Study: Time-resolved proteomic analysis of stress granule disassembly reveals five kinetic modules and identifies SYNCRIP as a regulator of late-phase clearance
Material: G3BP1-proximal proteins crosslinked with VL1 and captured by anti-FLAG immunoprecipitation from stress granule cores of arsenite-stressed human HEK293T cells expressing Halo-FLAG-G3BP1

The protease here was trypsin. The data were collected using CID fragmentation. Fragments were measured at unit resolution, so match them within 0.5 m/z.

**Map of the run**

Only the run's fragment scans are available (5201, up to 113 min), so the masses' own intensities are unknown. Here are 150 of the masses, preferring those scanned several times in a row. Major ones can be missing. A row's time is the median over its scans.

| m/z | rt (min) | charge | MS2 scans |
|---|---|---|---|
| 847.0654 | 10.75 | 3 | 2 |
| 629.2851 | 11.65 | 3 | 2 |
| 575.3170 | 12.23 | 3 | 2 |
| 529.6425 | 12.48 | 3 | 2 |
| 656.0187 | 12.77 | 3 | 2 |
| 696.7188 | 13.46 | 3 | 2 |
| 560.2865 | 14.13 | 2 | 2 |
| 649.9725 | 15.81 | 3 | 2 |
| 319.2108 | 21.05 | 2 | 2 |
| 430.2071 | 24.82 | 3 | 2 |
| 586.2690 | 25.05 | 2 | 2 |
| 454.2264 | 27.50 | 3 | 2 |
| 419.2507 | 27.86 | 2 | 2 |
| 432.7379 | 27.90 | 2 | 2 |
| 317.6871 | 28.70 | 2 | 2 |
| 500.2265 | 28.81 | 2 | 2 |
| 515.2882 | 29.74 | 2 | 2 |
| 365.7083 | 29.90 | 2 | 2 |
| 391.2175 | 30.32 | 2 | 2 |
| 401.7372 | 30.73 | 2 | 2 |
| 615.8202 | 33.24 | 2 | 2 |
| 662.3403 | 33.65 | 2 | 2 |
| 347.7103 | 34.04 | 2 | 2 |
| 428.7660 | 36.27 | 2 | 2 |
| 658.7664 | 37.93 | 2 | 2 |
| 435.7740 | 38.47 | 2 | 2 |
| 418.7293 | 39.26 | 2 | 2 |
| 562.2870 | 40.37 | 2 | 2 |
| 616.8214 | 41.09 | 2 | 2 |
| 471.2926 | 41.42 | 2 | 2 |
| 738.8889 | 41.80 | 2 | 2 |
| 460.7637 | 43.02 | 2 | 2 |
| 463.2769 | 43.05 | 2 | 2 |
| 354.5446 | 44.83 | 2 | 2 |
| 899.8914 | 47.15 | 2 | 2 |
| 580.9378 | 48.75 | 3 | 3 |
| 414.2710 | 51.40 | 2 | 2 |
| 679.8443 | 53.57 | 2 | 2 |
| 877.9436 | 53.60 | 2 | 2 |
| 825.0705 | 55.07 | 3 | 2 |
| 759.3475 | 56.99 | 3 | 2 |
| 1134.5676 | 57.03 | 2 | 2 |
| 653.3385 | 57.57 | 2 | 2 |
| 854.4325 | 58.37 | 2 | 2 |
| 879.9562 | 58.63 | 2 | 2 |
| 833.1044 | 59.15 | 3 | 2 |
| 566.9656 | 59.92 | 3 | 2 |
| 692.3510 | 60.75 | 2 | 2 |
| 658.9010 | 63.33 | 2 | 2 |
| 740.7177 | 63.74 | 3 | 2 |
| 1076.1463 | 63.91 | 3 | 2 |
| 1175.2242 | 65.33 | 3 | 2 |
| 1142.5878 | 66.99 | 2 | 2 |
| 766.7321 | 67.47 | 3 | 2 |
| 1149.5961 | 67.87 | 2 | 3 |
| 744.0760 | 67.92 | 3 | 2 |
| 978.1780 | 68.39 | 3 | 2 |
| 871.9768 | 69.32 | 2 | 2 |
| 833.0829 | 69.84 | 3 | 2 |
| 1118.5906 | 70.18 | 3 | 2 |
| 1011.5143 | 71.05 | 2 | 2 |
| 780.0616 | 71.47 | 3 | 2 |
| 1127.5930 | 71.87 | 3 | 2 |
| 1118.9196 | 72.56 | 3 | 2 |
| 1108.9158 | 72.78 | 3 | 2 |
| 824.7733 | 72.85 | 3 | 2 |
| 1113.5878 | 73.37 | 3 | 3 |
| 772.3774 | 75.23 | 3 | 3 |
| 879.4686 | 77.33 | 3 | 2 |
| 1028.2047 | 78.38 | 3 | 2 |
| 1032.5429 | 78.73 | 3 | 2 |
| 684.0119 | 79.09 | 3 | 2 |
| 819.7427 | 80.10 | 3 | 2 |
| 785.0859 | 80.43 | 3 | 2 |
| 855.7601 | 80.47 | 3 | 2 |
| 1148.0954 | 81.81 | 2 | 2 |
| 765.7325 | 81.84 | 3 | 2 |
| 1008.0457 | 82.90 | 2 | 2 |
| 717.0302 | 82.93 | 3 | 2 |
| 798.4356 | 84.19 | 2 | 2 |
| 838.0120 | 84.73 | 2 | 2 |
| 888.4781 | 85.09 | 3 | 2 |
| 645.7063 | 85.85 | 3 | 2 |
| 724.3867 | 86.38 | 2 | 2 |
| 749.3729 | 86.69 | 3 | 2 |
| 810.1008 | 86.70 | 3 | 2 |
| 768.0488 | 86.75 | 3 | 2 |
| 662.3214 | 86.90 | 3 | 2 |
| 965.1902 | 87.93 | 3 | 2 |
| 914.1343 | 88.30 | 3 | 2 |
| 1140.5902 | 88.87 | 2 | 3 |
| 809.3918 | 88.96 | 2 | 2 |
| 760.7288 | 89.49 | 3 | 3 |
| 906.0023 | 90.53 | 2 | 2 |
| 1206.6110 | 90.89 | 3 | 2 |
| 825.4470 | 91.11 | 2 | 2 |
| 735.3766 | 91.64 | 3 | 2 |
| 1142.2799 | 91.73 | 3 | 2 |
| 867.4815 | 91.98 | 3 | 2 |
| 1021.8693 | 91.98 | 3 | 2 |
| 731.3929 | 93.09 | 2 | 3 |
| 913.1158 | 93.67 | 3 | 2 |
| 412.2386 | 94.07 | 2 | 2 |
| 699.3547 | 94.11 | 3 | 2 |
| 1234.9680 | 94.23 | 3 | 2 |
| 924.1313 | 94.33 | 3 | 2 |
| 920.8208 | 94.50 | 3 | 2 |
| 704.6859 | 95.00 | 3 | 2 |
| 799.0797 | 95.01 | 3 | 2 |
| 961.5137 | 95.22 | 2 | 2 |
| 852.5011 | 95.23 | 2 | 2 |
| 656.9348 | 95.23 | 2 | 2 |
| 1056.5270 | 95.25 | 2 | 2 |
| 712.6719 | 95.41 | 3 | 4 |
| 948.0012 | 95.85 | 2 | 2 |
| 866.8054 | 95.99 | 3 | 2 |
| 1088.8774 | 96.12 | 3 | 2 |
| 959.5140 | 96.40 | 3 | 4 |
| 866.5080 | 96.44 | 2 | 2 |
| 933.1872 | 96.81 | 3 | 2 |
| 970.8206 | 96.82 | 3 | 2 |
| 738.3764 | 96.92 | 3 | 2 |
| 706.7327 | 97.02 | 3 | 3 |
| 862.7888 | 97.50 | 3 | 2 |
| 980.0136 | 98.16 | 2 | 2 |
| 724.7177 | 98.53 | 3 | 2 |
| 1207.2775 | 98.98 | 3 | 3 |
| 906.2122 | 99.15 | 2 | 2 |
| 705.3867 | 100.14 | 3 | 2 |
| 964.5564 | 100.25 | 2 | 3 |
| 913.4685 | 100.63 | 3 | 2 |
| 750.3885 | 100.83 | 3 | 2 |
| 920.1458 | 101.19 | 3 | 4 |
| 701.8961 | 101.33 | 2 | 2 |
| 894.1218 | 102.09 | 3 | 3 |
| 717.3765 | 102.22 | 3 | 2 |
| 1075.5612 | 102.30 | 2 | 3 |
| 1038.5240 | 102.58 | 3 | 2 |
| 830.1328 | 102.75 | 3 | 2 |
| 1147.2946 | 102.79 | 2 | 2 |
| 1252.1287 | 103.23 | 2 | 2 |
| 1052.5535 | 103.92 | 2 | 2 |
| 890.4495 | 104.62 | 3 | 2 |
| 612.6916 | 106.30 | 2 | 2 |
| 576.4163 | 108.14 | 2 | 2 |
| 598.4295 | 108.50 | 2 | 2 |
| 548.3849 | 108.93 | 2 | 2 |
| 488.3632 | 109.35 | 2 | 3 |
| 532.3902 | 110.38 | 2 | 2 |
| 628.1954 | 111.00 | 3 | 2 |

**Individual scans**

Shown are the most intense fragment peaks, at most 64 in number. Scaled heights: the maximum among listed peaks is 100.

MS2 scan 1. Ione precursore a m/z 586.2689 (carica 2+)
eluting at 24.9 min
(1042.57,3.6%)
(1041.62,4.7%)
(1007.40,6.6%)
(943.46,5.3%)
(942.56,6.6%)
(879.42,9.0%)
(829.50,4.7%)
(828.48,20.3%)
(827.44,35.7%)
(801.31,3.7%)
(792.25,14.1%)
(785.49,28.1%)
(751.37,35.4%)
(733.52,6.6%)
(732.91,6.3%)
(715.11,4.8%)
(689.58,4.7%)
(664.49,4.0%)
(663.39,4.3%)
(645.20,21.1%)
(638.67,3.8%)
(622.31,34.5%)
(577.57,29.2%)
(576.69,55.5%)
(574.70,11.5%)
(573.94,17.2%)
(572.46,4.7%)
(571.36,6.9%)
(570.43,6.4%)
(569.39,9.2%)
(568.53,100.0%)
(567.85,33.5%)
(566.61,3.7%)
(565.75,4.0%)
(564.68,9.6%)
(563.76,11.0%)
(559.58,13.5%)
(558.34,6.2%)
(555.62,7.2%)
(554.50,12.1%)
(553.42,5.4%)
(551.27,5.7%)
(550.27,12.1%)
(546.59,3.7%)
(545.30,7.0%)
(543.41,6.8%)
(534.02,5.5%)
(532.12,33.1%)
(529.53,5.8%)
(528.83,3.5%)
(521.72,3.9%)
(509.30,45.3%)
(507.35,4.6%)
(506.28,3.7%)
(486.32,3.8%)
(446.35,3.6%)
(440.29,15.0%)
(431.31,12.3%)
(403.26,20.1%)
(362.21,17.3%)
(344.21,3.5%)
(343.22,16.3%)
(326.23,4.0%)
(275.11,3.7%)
Possible peptides:
#1 EYQELM[+15.9949]NTK | high, 99%
Interpreted peaks: y3 at 362.21, y4 at 509.30, y5 at 622.31, y6 at 751.37, y7 at 879.42, y7++ at 440.29, y8++ at 521.72, b4 at 550.27, b5 at 663.39, y7-H2O++ at 431.31, b2-H2O at 275.11, b3-H2O at 403.26, b4-H2O at 532.12, b5-H2O at 645.20, b6-H2O at 792.25, b8-H2O at 1007.40, b4 isotope at 551.27

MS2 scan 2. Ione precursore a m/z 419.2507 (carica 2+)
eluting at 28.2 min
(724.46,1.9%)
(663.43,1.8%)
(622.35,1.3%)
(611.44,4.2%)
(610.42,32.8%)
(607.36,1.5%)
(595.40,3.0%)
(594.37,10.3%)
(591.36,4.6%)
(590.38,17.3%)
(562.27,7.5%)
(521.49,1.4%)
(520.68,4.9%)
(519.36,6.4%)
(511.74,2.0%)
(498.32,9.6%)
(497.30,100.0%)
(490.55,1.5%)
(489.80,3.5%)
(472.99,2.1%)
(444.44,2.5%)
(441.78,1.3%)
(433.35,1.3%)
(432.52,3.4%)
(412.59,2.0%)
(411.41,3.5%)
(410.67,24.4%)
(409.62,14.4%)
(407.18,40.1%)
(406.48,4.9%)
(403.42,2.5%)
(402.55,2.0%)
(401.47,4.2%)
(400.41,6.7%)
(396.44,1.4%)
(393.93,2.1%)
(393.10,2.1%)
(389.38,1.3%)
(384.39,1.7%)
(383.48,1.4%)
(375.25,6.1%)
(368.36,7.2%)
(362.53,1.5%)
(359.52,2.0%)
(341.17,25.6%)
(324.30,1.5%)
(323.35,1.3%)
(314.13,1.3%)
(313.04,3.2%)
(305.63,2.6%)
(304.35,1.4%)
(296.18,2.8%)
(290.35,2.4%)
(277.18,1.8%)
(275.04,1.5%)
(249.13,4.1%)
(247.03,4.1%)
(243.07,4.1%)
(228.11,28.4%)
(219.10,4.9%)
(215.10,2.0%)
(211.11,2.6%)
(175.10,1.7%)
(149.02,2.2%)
Possible peptides:
#1 INIPPQR | high, 98%
Interpreted peaks: y4 at 497.30, y4++ at 249.13, y5 at 610.42, b2 at 228.11, b3 at 341.17, b2-NH3 at 211.11, y4 isotope at 498.32, y5 isotope at 611.44

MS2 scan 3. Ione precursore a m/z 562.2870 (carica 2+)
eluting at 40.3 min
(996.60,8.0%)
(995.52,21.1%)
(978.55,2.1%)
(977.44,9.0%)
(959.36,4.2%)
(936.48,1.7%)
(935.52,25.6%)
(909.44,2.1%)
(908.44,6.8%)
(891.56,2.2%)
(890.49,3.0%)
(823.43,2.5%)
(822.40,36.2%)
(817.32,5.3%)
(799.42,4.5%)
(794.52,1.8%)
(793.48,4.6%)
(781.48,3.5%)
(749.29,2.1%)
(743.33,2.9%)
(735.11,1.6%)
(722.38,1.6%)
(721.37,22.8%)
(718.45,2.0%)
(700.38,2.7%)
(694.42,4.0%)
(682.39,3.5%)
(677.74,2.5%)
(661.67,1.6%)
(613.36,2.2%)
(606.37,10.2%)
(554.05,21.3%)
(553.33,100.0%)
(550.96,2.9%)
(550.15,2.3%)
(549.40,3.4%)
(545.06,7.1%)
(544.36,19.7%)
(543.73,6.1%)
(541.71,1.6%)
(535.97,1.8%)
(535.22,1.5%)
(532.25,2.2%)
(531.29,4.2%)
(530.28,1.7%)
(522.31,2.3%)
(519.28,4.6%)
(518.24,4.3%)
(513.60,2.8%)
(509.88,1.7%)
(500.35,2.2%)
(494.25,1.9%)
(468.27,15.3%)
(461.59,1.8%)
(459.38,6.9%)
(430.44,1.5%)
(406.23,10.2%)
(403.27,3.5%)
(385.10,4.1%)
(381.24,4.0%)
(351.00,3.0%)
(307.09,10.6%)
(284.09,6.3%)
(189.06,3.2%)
Possible peptides:
#1 STLTDSLVC[+57.0215]K | high, 99%
Interpreted peaks: y2 at 307.09, y3 at 406.23, y4 at 519.28, y5 at 606.37, y6 at 721.37, y7 at 822.40, y8 at 935.52, y8++ at 468.27, b2 at 189.06, b4 at 403.27, b5 at 518.24, b7 at 718.45, b8 at 817.32, b9 at 977.44, b3-H2O at 284.09, b7-H2O at 700.38, b8-H2O at 799.42, b9-H2O at 959.36, precursor-H2O++ at 553.33, precursor-NH3++ at 554.05, y6 isotope at 722.38, y7 isotope at 823.43, y8 isotope at 936.48, b9 isotope at 978.55

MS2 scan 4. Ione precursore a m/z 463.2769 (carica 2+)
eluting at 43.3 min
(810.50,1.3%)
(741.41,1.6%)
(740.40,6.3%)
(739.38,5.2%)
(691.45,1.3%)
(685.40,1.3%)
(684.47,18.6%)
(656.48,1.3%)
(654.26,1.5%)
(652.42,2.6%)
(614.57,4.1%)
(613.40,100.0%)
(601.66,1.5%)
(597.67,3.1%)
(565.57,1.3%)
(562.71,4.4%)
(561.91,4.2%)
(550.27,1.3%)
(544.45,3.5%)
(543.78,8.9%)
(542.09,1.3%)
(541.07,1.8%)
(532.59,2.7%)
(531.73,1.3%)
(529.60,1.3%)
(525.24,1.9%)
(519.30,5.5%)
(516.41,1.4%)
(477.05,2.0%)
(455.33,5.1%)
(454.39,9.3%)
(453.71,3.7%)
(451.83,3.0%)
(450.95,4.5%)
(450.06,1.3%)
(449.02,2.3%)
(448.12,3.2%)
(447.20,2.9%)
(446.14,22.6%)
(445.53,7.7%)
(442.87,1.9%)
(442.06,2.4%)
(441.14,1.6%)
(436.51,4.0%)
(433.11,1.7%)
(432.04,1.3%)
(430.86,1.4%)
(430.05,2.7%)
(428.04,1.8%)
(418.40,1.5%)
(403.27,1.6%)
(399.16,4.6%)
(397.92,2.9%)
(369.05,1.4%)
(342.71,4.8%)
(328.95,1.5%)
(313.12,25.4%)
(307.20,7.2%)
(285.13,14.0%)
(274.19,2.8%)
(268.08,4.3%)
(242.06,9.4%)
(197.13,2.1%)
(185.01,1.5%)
Possible peptides:
#1 AGLAPLEVR | high, 99%
Interpreted peaks: y2 at 274.19, y5 at 613.40, y5++ at 307.20, y6 at 684.47, y6++ at 342.71, b3 at 242.06, b4 at 313.12, b7 at 652.42, a4 at 285.13, precursor-H2O++ at 454.39, y5 isotope at 614.57, y6 isotope at 685.40

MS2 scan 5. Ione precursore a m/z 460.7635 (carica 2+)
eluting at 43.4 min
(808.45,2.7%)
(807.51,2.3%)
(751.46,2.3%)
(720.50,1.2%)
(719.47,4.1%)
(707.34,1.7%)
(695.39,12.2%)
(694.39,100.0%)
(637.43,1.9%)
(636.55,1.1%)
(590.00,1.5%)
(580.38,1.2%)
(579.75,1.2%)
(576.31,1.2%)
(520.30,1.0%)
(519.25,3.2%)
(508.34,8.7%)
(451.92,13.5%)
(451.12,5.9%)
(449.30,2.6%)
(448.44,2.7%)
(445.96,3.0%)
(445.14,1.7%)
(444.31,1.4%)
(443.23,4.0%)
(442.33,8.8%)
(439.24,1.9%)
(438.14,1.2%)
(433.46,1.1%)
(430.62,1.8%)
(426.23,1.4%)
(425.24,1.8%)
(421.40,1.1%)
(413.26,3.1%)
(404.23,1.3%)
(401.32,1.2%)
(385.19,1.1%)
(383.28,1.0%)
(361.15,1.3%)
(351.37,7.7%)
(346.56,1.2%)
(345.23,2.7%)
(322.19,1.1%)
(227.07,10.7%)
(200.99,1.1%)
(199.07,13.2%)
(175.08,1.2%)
Possible peptides:
#1 LIGEYGLR | high, 99%
Interpreted peaks: y3 at 345.23, y4 at 508.34, y6 at 694.39, y7 at 807.51, b2 at 227.07, b4 at 413.26, a2 at 199.07, precursor-H2O++ at 451.92, y6 isotope at 695.39

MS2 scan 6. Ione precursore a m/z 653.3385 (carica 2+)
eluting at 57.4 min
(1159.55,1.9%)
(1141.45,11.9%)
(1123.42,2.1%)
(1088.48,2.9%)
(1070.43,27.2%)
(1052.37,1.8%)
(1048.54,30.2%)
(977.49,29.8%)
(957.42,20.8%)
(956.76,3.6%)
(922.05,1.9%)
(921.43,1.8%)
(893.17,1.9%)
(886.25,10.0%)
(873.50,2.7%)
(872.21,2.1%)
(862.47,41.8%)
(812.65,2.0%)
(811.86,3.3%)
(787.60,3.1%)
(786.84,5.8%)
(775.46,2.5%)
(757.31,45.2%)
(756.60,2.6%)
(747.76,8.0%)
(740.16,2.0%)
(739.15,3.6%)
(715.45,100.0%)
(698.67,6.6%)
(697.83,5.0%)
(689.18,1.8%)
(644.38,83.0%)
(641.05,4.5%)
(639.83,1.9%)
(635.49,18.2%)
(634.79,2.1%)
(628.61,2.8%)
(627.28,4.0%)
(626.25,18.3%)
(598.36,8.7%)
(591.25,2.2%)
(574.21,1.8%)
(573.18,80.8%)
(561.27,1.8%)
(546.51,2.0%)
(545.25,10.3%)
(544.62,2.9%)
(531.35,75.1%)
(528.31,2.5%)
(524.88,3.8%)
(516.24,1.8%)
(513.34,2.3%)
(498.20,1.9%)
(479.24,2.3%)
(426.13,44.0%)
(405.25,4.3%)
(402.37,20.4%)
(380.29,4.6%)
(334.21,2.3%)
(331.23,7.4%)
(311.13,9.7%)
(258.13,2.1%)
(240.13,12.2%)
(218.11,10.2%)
Possible peptides:
#1 EQADFALEALAK | low, 50%
#2 EQADFAIEALAK | low, 50%
I/L variants: identical fragment masses.
Interpreted peaks for the leading candidate: y2 at 218.11, y3 at 331.23, y4 at 402.37, y5 at 531.35, y7 at 715.45, y8 at 862.47, y9 at 977.49, y10 at 1048.54, y10++ at 524.88, b2 at 258.13, b5 at 591.25, b7 at 775.46, b10 at 1088.48, y5-H2O at 513.34, b2-H2O at 240.13, b3-H2O at 311.13, b4-H2O at 426.13, b5-H2O at 573.18, b7-H2O at 757.31, b8-H2O at 886.25, b9-H2O at 957.42, b10-H2O at 1070.43, b11-H2O at 1141.45

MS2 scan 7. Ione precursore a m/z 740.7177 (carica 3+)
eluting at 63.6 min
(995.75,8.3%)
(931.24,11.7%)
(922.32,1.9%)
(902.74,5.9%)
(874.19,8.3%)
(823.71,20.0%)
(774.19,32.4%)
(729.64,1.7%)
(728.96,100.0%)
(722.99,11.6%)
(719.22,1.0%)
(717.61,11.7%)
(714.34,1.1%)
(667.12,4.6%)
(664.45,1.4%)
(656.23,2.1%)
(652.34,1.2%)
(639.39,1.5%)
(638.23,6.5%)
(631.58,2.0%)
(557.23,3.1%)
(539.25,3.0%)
Possible peptides:
#1 ETEGGTVLTATTSELEAINKR | fairly high, 90%
Interpreted peaks: y12++ at 667.12, y13++ at 717.61, y14++ at 774.19, y15++ at 823.71, y16++ at 874.19, y18++ at 931.24, y19++ at 995.75, b6-H2O at 557.23, b7-H2O at 656.23

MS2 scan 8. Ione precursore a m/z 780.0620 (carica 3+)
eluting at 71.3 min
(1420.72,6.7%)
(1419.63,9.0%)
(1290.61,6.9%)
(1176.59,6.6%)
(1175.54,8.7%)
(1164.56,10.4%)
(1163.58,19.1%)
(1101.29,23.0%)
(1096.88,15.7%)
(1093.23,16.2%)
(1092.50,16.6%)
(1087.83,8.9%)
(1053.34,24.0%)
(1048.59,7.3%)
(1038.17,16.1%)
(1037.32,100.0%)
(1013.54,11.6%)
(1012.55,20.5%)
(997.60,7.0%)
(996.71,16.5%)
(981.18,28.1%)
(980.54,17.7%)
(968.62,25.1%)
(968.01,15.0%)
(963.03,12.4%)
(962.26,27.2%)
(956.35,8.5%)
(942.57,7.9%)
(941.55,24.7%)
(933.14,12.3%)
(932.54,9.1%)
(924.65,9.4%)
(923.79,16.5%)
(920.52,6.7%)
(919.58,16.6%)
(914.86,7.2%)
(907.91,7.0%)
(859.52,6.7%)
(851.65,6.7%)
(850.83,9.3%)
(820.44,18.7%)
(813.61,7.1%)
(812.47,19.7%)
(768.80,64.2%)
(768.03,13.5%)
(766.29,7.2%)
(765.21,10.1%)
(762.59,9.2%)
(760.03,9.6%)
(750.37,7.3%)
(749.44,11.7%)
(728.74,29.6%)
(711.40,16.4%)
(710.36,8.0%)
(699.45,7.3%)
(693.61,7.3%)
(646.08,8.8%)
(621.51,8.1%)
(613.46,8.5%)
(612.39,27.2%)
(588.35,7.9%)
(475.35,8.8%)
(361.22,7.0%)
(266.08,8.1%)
Possible peptides:
#1 HQILEQAVEDYAETVHQLSK | high, 99%
Interpreted peaks: y4 at 475.35, y5 at 612.39, y6 at 711.40, y7 at 812.47, y8 at 941.55, y9 at 1012.55, y10 at 1175.54, y10++ at 588.35, y11 at 1290.61, y11++ at 646.08, y12 at 1419.63, y12++ at 710.36, y13++ at 760.03, y15++ at 859.52, y17++ at 980.54, y18++ at 1037.32, y19++ at 1101.29, b2 at 266.08, b6 at 749.44, b7 at 820.44, b8 at 919.58, b9 at 1048.59, b10 at 1163.58, b12++ at 699.45, b16++ at 932.54, b17++ at 996.71, b18++ at 1053.34, b19++ at 1096.88, y16-H2O++ at 914.86, b3-H2O at 361.22, y5 isotope at 613.46, b6 isotope at 750.37, y7 isotope at 813.61, b8 isotope at 920.52, y8 isotope at 942.57, y9 isotope at 1013.54, b10 isotope at 1164.56, y10 isotope at 1176.59, y12 isotope at 1420.72

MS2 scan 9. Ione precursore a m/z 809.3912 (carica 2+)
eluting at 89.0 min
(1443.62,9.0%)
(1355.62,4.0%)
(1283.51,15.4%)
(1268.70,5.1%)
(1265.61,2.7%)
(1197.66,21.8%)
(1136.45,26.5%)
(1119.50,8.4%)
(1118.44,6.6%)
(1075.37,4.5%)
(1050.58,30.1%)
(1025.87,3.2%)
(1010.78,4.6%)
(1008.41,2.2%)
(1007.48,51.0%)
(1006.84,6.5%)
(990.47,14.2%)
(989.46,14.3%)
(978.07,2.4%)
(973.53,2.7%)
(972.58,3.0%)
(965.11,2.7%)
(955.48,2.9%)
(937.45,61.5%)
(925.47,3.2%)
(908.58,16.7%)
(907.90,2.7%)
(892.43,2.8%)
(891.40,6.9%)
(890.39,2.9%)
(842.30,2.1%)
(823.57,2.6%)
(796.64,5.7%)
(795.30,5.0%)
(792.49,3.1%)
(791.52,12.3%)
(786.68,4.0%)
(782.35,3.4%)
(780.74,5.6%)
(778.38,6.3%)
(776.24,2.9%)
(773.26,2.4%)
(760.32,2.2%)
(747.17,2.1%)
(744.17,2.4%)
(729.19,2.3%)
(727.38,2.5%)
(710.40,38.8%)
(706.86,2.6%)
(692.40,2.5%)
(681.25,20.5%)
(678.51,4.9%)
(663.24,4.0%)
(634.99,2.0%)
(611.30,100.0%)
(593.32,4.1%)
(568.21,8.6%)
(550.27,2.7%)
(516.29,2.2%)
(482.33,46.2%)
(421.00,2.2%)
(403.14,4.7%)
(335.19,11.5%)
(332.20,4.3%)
Possible peptides:
#1 DFSAFINLVEFC[+57.0215]R | high, 99%
Interpreted peaks: y2 at 335.19, y3 at 482.33, y4 at 611.30, y5 at 710.40, y6 at 823.57, y7 at 937.45, y8 at 1050.58, y9 at 1197.66, y10 at 1268.70, y11 at 1355.62, y11++ at 678.51, b5 at 568.21, b6 at 681.25, b7 at 795.30, b8 at 908.58, b9 at 1007.48, b10 at 1136.45, b11 at 1283.51, b12 at 1443.62, y4-H2O at 593.32, y5-H2O at 692.40, b3-H2O at 332.20, b4-H2O at 403.14, b5-H2O at 550.27, b6-H2O at 663.24, b7-NH3 at 778.38, b8-H2O at 890.39, b8-NH3 at 891.40, b9-H2O at 989.46, b10-H2O at 1118.44, b10-NH3 at 1119.50, b11-H2O at 1265.61, b8-NH3 isotope at 892.43, b9 isotope at 1008.41

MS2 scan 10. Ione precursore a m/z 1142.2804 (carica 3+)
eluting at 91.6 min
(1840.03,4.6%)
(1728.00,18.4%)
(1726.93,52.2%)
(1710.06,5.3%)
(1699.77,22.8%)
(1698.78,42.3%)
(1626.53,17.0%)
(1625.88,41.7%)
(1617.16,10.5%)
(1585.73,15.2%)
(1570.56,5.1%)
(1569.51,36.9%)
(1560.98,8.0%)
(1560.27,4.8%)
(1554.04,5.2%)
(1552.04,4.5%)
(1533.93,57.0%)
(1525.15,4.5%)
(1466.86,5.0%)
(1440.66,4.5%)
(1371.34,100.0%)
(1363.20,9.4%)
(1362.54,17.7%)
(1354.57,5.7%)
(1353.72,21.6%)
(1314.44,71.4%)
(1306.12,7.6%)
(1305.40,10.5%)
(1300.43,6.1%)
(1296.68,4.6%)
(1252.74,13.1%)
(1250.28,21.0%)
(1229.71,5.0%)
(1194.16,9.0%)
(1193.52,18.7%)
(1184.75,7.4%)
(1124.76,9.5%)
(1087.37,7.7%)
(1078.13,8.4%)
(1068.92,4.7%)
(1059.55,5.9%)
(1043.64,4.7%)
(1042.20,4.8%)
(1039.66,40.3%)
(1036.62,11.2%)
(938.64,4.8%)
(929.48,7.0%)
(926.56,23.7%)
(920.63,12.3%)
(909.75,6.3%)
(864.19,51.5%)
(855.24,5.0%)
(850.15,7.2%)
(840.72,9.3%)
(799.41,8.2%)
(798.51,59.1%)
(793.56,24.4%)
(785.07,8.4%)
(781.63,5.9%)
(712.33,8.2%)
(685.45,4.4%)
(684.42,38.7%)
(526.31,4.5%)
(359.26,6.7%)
Possible peptides:
#1 KGQVLSVC[+57.0215]VEEENIIPYITNVLQNPDLALR | high, 99%
Interpreted peaks: y3 at 359.26, y6 at 684.42, y7 at 798.51, y8 at 926.56, y9 at 1039.66, y11 at 1252.74, y12 at 1353.72, y13 at 1466.86, y15 at 1726.93, y15++ at 864.19, y16 at 1840.03, y16++ at 920.63, b5 at 526.31, b7 at 712.33, b11 at 1229.71, b14 at 1585.73, b14++ at 793.56, b15 at 1698.78, b15++ at 850.15, b18++ at 1036.62, b19++ at 1087.37, b21++ at 1193.52, b22++ at 1250.28, b23++ at 1314.44, b24++ at 1371.34, b27++ at 1533.93, b28++ at 1569.51, b29++ at 1625.88, b19-H2O++ at 1078.13, b21-H2O++ at 1184.75, b23-H2O++ at 1305.40, b29-H2O++ at 1617.16, b24-H2O++ or b24-NH3++ at 1362.54, y6 isotope at 685.45, y7 isotope at 799.41, y12 isotope at 1354.57, b15 isotope at 1699.77, y15 isotope at 1728.00

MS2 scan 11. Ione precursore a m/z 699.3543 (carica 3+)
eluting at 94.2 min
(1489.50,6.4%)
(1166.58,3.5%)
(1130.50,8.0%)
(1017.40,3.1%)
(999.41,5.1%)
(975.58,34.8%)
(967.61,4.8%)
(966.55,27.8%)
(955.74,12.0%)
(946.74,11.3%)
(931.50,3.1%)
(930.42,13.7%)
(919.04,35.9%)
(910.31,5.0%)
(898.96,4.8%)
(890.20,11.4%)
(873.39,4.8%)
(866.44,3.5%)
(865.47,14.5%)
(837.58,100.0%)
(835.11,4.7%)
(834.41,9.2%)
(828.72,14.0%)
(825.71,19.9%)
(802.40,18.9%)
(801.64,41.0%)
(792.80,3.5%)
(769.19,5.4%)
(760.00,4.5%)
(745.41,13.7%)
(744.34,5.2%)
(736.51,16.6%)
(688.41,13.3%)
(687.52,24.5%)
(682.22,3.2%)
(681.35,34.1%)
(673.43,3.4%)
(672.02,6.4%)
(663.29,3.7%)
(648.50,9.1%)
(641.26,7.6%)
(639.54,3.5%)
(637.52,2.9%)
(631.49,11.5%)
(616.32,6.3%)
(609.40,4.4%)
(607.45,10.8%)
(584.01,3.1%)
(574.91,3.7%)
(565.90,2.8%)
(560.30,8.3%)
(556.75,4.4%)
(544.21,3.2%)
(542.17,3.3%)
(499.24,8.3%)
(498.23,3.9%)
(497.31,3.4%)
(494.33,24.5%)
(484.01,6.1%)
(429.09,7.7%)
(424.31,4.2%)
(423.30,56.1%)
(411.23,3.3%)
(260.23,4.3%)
Possible peptides:
#1 ADLEMQIESLTEELAYLK | high, 99%
Interpreted peaks: y2 at 260.23, y3 at 423.30, y4 at 494.33, y5 at 607.45, y6 at 736.51, y7 at 865.47, y8 at 966.55, y8++ at 484.01, y10 at 1166.58, y10++ at 584.01, y11++ at 648.50, y13++ at 769.19, y14++ at 834.41, y15++ at 898.96, y16++ at 955.74, b5 at 560.30, b8 at 930.42, b9 at 1017.40, b10 at 1130.50, b10++ at 565.90, b11++ at 616.32, b13++ at 745.41, b14++ at 801.64, b15++ at 837.58, b16++ at 919.04, b17++ at 975.58, y10-H2O++ at 574.91, y11-H2O++ at 639.54, y13-H2O++ at 760.00, y14-H2O++ at 825.71, y15-H2O++ at 890.20, y16-H2O++ at 946.74, b4-H2O at 411.23, b12-H2O++ at 672.02, b15-H2O++ at 828.72, y3 isotope at 424.31, y7 isotope at 866.44, b8 isotope at 931.50, y8 isotope at 967.61

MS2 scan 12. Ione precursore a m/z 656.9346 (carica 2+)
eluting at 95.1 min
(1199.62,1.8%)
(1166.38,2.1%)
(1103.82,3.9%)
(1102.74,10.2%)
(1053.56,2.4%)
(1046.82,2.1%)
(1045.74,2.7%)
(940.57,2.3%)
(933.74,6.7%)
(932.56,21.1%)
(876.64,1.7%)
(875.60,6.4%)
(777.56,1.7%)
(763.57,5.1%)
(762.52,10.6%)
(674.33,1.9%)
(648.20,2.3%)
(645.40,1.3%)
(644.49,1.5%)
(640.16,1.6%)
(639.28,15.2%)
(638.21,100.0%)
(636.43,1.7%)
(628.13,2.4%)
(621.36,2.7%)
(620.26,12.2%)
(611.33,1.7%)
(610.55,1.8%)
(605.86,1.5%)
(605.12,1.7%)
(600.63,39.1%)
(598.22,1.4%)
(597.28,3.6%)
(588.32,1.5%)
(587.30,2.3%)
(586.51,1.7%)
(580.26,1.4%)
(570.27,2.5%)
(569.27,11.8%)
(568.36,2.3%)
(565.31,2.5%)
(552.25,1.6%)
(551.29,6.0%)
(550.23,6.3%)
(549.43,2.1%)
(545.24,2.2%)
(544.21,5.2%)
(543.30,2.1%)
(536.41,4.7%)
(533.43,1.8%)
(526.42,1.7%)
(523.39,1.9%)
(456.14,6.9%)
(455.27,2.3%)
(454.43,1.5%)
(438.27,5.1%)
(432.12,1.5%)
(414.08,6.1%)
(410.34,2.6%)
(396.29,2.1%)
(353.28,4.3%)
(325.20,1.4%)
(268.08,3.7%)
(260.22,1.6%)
Possible peptides:
#1 LPGLGIIIYLLK | high, 99%
Interpreted peaks: y2 at 260.22, y4 at 536.41, y6 at 762.52, y7 at 875.60, y8 at 932.56, y9 at 1045.74, y10 at 1102.74, y11++ at 600.63, b3 at 268.08, b5 at 438.27, b8 at 777.56, b9 at 940.57, b10 at 1053.56, a4 at 353.28, a5 at 410.34, y6 isotope at 763.57, y7 isotope at 876.64, y8 isotope at 933.74, y9 isotope at 1046.82, y10 isotope at 1103.82

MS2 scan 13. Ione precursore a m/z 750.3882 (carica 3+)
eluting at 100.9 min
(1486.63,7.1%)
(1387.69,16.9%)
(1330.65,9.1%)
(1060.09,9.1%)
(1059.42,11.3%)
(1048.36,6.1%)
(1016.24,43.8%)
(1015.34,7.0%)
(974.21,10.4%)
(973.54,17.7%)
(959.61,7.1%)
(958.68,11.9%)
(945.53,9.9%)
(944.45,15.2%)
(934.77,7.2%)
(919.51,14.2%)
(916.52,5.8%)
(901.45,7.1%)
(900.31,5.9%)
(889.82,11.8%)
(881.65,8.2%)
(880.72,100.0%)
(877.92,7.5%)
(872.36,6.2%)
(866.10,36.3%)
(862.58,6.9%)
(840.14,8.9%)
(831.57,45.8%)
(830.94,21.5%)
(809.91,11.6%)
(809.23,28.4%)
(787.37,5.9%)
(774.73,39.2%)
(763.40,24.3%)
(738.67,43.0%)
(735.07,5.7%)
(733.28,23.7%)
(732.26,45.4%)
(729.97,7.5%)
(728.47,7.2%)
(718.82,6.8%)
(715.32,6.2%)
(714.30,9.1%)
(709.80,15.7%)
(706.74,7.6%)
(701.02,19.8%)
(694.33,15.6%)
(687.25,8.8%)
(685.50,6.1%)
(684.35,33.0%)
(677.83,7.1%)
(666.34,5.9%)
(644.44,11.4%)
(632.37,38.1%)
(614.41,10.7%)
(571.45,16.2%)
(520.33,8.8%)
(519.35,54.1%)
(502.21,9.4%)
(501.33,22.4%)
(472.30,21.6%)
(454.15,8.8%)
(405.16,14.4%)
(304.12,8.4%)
Possible peptides:
#1 ISDGVVLFIDAAEGVMLNTER | high, 99%
Interpreted peaks: y2 at 304.12, y3 at 405.16, y4 at 519.35, y5 at 632.37, y6 at 763.40, y7 at 862.58, y8 at 919.51, y9 at 1048.36, y13++ at 709.80, y15++ at 840.14, y16++ at 889.82, b5 at 472.30, b6 at 571.45, b7 at 684.35, b8 at 831.57, b9 at 944.45, b13 at 1330.65, b14 at 1387.69, b14++ at 694.33, b15 at 1486.63, b16++ at 809.91, b17++ at 866.10, b19++ at 973.54, y4-H2O at 501.33, y5-H2O at 614.41, y8-H2O at 901.45, y12-H2O++ at 644.44, y13-H2O++ at 701.02, y15-H2O++ at 830.94, y16-H2O++ at 880.72, y18-H2O++ at 958.68, y19-H2O++ at 1016.24, b5-H2O at 454.15, b15-H2O++ at 735.07, a9 at 916.52, b10 or y20-H2O++ at 1059.42, y4-H2O isotope at 502.21, y4 isotope at 520.33, b9 isotope at 945.53

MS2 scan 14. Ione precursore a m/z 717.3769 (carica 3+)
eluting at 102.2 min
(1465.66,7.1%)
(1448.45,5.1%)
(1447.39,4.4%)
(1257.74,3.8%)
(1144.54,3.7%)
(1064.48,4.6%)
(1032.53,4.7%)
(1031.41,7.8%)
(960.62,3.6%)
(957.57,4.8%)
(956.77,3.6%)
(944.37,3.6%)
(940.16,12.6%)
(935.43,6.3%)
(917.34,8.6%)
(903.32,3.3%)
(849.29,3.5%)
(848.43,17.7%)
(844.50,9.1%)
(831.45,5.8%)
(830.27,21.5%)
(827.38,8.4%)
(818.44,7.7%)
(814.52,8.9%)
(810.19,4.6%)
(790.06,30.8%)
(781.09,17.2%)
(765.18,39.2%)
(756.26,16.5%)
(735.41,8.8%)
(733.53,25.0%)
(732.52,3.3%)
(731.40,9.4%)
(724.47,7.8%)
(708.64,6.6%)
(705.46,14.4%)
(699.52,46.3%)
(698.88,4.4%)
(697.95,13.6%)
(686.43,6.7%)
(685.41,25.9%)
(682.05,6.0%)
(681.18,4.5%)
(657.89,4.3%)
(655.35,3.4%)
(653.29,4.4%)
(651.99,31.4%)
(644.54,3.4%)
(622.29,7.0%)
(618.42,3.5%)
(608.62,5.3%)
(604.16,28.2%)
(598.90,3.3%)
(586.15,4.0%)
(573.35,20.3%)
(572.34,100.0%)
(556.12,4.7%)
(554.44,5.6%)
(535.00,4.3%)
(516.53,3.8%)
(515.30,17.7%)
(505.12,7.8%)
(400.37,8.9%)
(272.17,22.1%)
Possible peptides:
#1 ETYEVLLSFIQAALGDQPR | high, 99%
Interpreted peaks: y2 at 272.17, y3 at 400.37, y4 at 515.30, y5 at 572.34, y6 at 685.41, y8 at 827.38, y10++ at 535.00, y11++ at 608.62, y12++ at 651.99, y13++ at 708.64, y14++ at 765.18, y15++ at 814.52, y17++ at 960.62, b5 at 622.29, b6 at 735.41, b7 at 848.43, b8 at 935.43, b12++ at 697.95, b13 at 1465.66, b13++ at 733.53, b14++ at 790.06, b15++ at 818.44, b17++ at 940.16, y13-H2O++ at 699.52, b13-H2O++ at 724.47, b14-H2O++ at 781.09, y5 isotope at 573.35, y6 isotope at 686.43, b7 isotope at 849.29

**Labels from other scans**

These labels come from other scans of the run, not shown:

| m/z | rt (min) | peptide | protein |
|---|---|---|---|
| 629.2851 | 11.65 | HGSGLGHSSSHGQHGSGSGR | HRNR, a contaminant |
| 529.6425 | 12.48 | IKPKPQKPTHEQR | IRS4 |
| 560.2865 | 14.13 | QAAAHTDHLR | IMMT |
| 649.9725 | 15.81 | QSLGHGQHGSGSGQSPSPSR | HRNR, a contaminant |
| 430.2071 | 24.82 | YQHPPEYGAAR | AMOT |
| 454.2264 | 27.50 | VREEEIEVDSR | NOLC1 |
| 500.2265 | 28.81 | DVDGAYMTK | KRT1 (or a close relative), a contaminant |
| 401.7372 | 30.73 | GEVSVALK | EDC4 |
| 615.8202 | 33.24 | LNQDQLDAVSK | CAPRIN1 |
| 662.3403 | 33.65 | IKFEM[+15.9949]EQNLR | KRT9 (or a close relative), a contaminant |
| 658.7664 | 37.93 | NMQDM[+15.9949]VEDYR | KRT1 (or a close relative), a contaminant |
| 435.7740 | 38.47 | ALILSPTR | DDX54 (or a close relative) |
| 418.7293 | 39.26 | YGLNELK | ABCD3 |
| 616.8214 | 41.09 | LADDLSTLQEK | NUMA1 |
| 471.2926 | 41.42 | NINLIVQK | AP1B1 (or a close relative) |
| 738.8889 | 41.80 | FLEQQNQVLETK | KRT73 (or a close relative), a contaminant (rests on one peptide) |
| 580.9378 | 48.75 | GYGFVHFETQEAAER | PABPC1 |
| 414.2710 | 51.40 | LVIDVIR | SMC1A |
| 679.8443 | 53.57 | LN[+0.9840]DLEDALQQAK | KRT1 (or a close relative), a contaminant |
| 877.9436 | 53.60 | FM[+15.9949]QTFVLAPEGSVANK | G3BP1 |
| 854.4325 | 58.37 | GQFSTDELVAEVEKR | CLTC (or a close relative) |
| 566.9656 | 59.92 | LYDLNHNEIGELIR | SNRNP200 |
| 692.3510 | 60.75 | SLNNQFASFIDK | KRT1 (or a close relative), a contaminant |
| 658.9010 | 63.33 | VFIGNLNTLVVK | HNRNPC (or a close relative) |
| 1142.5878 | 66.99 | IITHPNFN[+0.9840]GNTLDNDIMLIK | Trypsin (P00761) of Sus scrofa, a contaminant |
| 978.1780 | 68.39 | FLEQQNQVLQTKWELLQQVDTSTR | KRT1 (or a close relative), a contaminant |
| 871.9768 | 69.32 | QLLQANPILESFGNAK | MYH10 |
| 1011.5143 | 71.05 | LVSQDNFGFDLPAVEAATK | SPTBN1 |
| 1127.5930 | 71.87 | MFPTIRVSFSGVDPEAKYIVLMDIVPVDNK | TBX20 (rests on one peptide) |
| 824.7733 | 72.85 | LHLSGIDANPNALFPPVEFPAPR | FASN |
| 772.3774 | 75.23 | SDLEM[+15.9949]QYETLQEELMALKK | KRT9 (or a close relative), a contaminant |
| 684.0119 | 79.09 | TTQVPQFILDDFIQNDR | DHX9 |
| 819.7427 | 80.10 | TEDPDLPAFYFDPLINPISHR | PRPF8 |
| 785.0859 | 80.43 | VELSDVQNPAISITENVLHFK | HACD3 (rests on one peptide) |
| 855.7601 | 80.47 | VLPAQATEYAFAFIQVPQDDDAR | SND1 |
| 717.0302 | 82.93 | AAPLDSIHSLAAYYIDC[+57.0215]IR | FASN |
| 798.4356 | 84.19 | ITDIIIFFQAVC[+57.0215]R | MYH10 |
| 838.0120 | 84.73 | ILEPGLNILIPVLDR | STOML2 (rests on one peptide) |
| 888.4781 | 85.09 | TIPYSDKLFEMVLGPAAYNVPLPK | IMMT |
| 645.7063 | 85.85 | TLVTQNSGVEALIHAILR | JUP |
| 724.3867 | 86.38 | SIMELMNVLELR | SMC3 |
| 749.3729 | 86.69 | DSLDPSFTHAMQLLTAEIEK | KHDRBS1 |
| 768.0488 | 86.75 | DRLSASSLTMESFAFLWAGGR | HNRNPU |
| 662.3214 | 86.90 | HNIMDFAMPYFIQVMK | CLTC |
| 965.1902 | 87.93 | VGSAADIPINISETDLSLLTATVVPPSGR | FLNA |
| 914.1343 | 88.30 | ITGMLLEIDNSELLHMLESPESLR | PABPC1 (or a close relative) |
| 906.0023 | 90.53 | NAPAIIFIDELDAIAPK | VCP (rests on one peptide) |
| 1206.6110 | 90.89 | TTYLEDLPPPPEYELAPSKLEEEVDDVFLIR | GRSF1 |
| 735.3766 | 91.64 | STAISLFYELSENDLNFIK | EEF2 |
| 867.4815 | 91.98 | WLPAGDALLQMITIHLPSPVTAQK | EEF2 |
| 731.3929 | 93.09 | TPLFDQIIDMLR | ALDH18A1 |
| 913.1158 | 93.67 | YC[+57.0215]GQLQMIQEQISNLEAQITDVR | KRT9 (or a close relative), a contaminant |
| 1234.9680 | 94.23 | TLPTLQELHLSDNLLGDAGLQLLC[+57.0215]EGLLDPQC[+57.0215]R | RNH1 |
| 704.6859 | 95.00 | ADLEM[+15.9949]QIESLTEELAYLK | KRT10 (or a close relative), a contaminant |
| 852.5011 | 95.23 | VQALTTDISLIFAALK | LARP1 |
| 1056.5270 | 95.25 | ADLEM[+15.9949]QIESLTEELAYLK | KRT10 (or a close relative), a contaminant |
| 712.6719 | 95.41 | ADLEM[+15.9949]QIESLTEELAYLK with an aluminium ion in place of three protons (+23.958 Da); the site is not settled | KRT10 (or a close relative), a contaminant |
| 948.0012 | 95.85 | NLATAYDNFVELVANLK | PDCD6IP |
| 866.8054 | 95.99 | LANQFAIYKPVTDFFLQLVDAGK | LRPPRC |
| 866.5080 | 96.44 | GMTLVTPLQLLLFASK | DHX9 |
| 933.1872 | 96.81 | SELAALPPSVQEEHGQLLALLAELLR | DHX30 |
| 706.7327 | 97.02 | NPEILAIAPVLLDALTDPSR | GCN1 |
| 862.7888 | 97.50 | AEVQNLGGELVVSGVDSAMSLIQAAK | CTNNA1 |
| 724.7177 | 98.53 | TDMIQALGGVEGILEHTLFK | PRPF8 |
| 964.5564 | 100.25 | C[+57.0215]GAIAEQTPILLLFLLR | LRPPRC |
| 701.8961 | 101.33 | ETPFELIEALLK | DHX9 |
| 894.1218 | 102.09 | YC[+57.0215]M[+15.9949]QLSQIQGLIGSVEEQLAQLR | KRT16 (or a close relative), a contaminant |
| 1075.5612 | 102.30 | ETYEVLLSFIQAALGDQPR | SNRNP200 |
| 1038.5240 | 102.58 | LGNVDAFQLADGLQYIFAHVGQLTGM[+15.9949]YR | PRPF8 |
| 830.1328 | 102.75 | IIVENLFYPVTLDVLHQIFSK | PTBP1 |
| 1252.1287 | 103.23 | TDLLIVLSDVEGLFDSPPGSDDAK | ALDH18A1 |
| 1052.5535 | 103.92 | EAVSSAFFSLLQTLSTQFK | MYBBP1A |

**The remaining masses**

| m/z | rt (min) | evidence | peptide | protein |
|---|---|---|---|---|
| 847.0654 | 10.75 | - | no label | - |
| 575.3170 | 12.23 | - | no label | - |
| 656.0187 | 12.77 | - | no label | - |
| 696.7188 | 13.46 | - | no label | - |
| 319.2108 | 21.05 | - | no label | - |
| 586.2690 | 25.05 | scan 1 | EYQELM[+15.9949]NTK | KRT5 (or a close relative), a contaminant |
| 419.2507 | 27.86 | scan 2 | INIPPQR | G3BP1 |
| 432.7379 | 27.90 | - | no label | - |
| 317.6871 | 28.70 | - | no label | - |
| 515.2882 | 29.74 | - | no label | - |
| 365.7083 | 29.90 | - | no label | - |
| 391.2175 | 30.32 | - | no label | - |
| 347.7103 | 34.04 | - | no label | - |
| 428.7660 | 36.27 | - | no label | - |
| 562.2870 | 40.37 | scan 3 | STLTDSLVC[+57.0215]K | EEF2 |
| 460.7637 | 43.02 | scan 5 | LIGEYGLR | RPS9 |
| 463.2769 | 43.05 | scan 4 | AGLAPLEVR | FLNB |
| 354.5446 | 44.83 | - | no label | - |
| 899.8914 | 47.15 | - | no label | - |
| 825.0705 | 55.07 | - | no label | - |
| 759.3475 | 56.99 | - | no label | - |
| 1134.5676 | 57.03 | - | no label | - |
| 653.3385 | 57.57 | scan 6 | EQADFALEALAK (I or L uncertain) | MYH9 (or a close relative) |
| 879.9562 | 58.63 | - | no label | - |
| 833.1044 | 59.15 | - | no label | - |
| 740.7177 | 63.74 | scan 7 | ETEGGTVLTATTSELEAINKR | SMC3 |
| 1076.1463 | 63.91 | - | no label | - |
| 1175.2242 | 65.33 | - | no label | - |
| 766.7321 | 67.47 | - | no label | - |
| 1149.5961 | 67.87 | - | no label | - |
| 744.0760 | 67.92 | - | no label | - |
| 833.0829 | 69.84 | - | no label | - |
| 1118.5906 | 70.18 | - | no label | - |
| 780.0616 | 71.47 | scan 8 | HQILEQAVEDYAETVHQLSK | SPTBN1 |
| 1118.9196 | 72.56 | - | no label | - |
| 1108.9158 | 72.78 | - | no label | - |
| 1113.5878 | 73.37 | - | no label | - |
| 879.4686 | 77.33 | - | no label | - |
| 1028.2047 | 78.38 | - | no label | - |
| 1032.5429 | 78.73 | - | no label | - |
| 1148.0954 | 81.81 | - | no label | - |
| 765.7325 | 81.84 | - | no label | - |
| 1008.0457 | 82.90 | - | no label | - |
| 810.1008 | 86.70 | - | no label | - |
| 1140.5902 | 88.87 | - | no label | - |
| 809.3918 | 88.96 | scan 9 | DFSAFINLVEFC[+57.0215]R | PRKDC |
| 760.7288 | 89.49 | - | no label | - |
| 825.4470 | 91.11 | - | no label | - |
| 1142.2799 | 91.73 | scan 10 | KGQVLSVC[+57.0215]VEEENIIPYITNVLQNPDLALR | CLTC |
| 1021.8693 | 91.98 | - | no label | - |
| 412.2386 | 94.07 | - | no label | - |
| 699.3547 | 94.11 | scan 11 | ADLEMQIESLTEELAYLK | KRT10 (or a close relative), a contaminant |
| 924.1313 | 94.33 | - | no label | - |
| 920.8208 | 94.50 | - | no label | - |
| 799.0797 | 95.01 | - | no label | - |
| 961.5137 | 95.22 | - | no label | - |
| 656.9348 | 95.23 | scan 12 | LPGLGIIIYLLK | NUP205 |
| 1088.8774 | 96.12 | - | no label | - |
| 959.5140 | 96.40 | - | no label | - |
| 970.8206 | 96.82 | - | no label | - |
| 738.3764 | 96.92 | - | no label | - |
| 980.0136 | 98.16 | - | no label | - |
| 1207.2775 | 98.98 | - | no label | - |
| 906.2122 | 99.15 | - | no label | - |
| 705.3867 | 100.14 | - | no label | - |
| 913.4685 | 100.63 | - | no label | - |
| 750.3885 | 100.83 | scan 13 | ISDGVVLFIDAAEGVMLNTER | EFTUD2 |
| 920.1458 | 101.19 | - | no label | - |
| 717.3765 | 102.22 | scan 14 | ETYEVLLSFIQAALGDQPR | SNRNP200 |
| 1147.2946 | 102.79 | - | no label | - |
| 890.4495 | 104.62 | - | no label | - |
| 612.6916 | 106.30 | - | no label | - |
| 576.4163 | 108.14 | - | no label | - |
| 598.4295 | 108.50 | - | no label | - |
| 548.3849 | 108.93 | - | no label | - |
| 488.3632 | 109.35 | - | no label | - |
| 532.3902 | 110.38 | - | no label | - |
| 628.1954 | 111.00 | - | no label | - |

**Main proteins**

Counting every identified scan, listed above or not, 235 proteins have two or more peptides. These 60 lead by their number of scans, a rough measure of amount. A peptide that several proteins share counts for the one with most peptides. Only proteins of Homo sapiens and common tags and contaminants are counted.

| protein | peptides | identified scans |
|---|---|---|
| Myosin-9 (MYH9, P35579) | 86 | 119 |
| Trypsin (P00761, Sus scrofa), a common contaminant | 12 | 105 |
| Myosin-10 (MYH10, P35580) | 71 | 104 |
| Clathrin heavy chain 1 (CLTC, Q00610) | 75 | 103 |
| Keratin, type I cytoskeletal 10 (KRT10, P13645), a common contaminant | 38 | 83 |
| Keratin, type II cytoskeletal 1 (KRT1, P04264), a common contaminant | 41 | 82 |
| ATP-dependent RNA helicase DHX30 (DHX30, Q7L2E3) | 56 | 67 |
| Keratin, type I cytoskeletal 9 (KRT9, P35527), a common contaminant | 29 | 63 |
| Filamin-A (FLNA, P21333) | 57 | 61 |
| Alpha-actinin-4 (ACTN4, O43707) | 42 | 54 |
| U5 small nuclear ribonucleoprotein 200 kDa helicase (SNRNP200, O75643) | 40 | 48 |
| Spectrin alpha chain, non-erythrocytic 1 (SPTAN1, Q13813) | 41 | 47 |
| Ras GTPase-activating protein-binding protein 1 (G3BP1, Q13283) | 20 | 47 |
| Leucine-rich PPR motif-containing protein, mitochondrial (LRPPRC, P42704) | 37 | 46 |
| Spectrin beta chain, non-erythrocytic 1 (SPTBN1, Q01082) | 39 | 45 |
| MICOS complex subunit MIC60 (IMMT, Q16891) | 31 | 44 |
| ATP-dependent RNA helicase A (DHX9, Q08211) | 34 | 43 |
| Pre-mRNA-processing-splicing factor 8 (PRPF8, Q6P2Q9) | 37 | 42 |
| DNA-dependent protein kinase catalytic subunit (PRKDC, P78527) | 37 | 39 |
| Poly [ADP-ribose] polymerase 1 (PARP1, P09874) | 32 | 39 |
| Keratin, type II cytoskeletal 2 epidermal (KRT2, P35908), a common contaminant | 25 | 39 |
| Matrin-3 (MATR3, P43243) | 25 | 38 |
| Heterogeneous nuclear ribonucleoprotein U (HNRNPU, Q00839) | 24 | 38 |
| Vimentin (VIM, P08670) | 27 | 37 |
| Fatty acid synthase (FASN, P49327) | 32 | 34 |
| Keratin, type II cytoskeletal 5 (KRT5, P13647), a common contaminant | 24 | 33 |
| Eukaryotic translation initiation factor 3 subunit A (EIF3A, Q14152) | 27 | 32 |
| ATP-binding cassette sub-family D member 3 (ABCD3, P28288) | 27 | 31 |
| Ribonuclease inhibitor (RNH1, P13489) | 23 | 31 |
| Elongation factor 2 (EEF2, P13639) | 22 | 29 |
| Tubulin beta chain (TUBB, P07437) | 17 | 29 |
| Ras GTPase-activating-like protein IQGAP1 (IQGAP1, P46940) | 25 | 26 |
| Polyadenylate-binding protein 1 (PABPC1, P11940) | 20 | 26 |
| Insulin receptor substrate 4 (IRS4, O14654) | 21 | 25 |
| Coatomer subunit alpha (COPA, P53621) | 23 | 24 |
| 116 kDa U5 small nuclear ribonucleoprotein component (EFTUD2, Q15029) | 21 | 24 |
| Keratin, type I cytoskeletal 16 (KRT16, P08779), a common contaminant | 18 | 24 |
| Actin, cytoplasmic 2 (ACTG1, P63261) | 14 | 24 |
| Splicing factor 3B subunit 1 (SF3B1, O75533) | 18 | 23 |
| Enhancer of mRNA-decapping protein 4 (EDC4, Q6P2E9) | 20 | 22 |
| Tubulin alpha-1B chain (TUBA1B, P68363) (or a close relative) | 16 | 22 |
| Structural maintenance of chromosomes protein 3 (SMC3, Q9UQE7) | 20 | 21 |
| Ribosome-binding protein 1 (RRBP1, Q9P2E9) | 19 | 21 |
| Nucleolar RNA helicase 2 (DDX21, Q9NR30) | 18 | 21 |
| Eukaryotic translation initiation factor 4 gamma 1 (EIF4G1, Q04637) | 18 | 21 |
| Nucleolar and coiled-body phosphoprotein 1 (NOLC1, Q14978) | 14 | 21 |
| Myb-binding protein 1A (MYBBP1A, Q9BQG0) | 16 | 19 |
| Peroxisomal multifunctional enzyme type 2 (HSD17B4, P51659) | 18 | 18 |
| Keratin, type II cytoskeletal 6A (KRT6A, P02538), a common contaminant | 17 | 18 |
| Structural maintenance of chromosomes protein 1A (SMC1A, Q14683) | 17 | 18 |
| Heterogeneous nuclear ribonucleoprotein K (HNRNPK, P61978) | 13 | 18 |
| ATP-dependent RNA helicase DDX3X (DDX3X, O00571) | 15 | 17 |
| Non-POU domain-containing octamer-binding protein (NONO, Q15233) | 12 | 17 |
| Hornerin (HRNR, Q86YZ3), a common contaminant | 12 | 17 |
| Bifunctional glutamate/proline--tRNA ligase (EPRS1, P07814) | 15 | 16 |
| Bcl-2-associated transcription factor 1 (BCLAF1, Q9NYF8) | 14 | 16 |
| 60 kDa heat shock protein, mitochondrial (HSPD1, P10809) | 13 | 16 |
| Heterogeneous nuclear ribonucleoproteins A2/B1 (HNRNPA2B1, P22626) | 14 | 15 |
| Albumin (ALB, P02769, Bos taurus), a common contaminant | 14 | 15 |
| ATPase family AAA domain-containing protein 3A (ATAD3A, Q9NVI7) | 13 | 15 |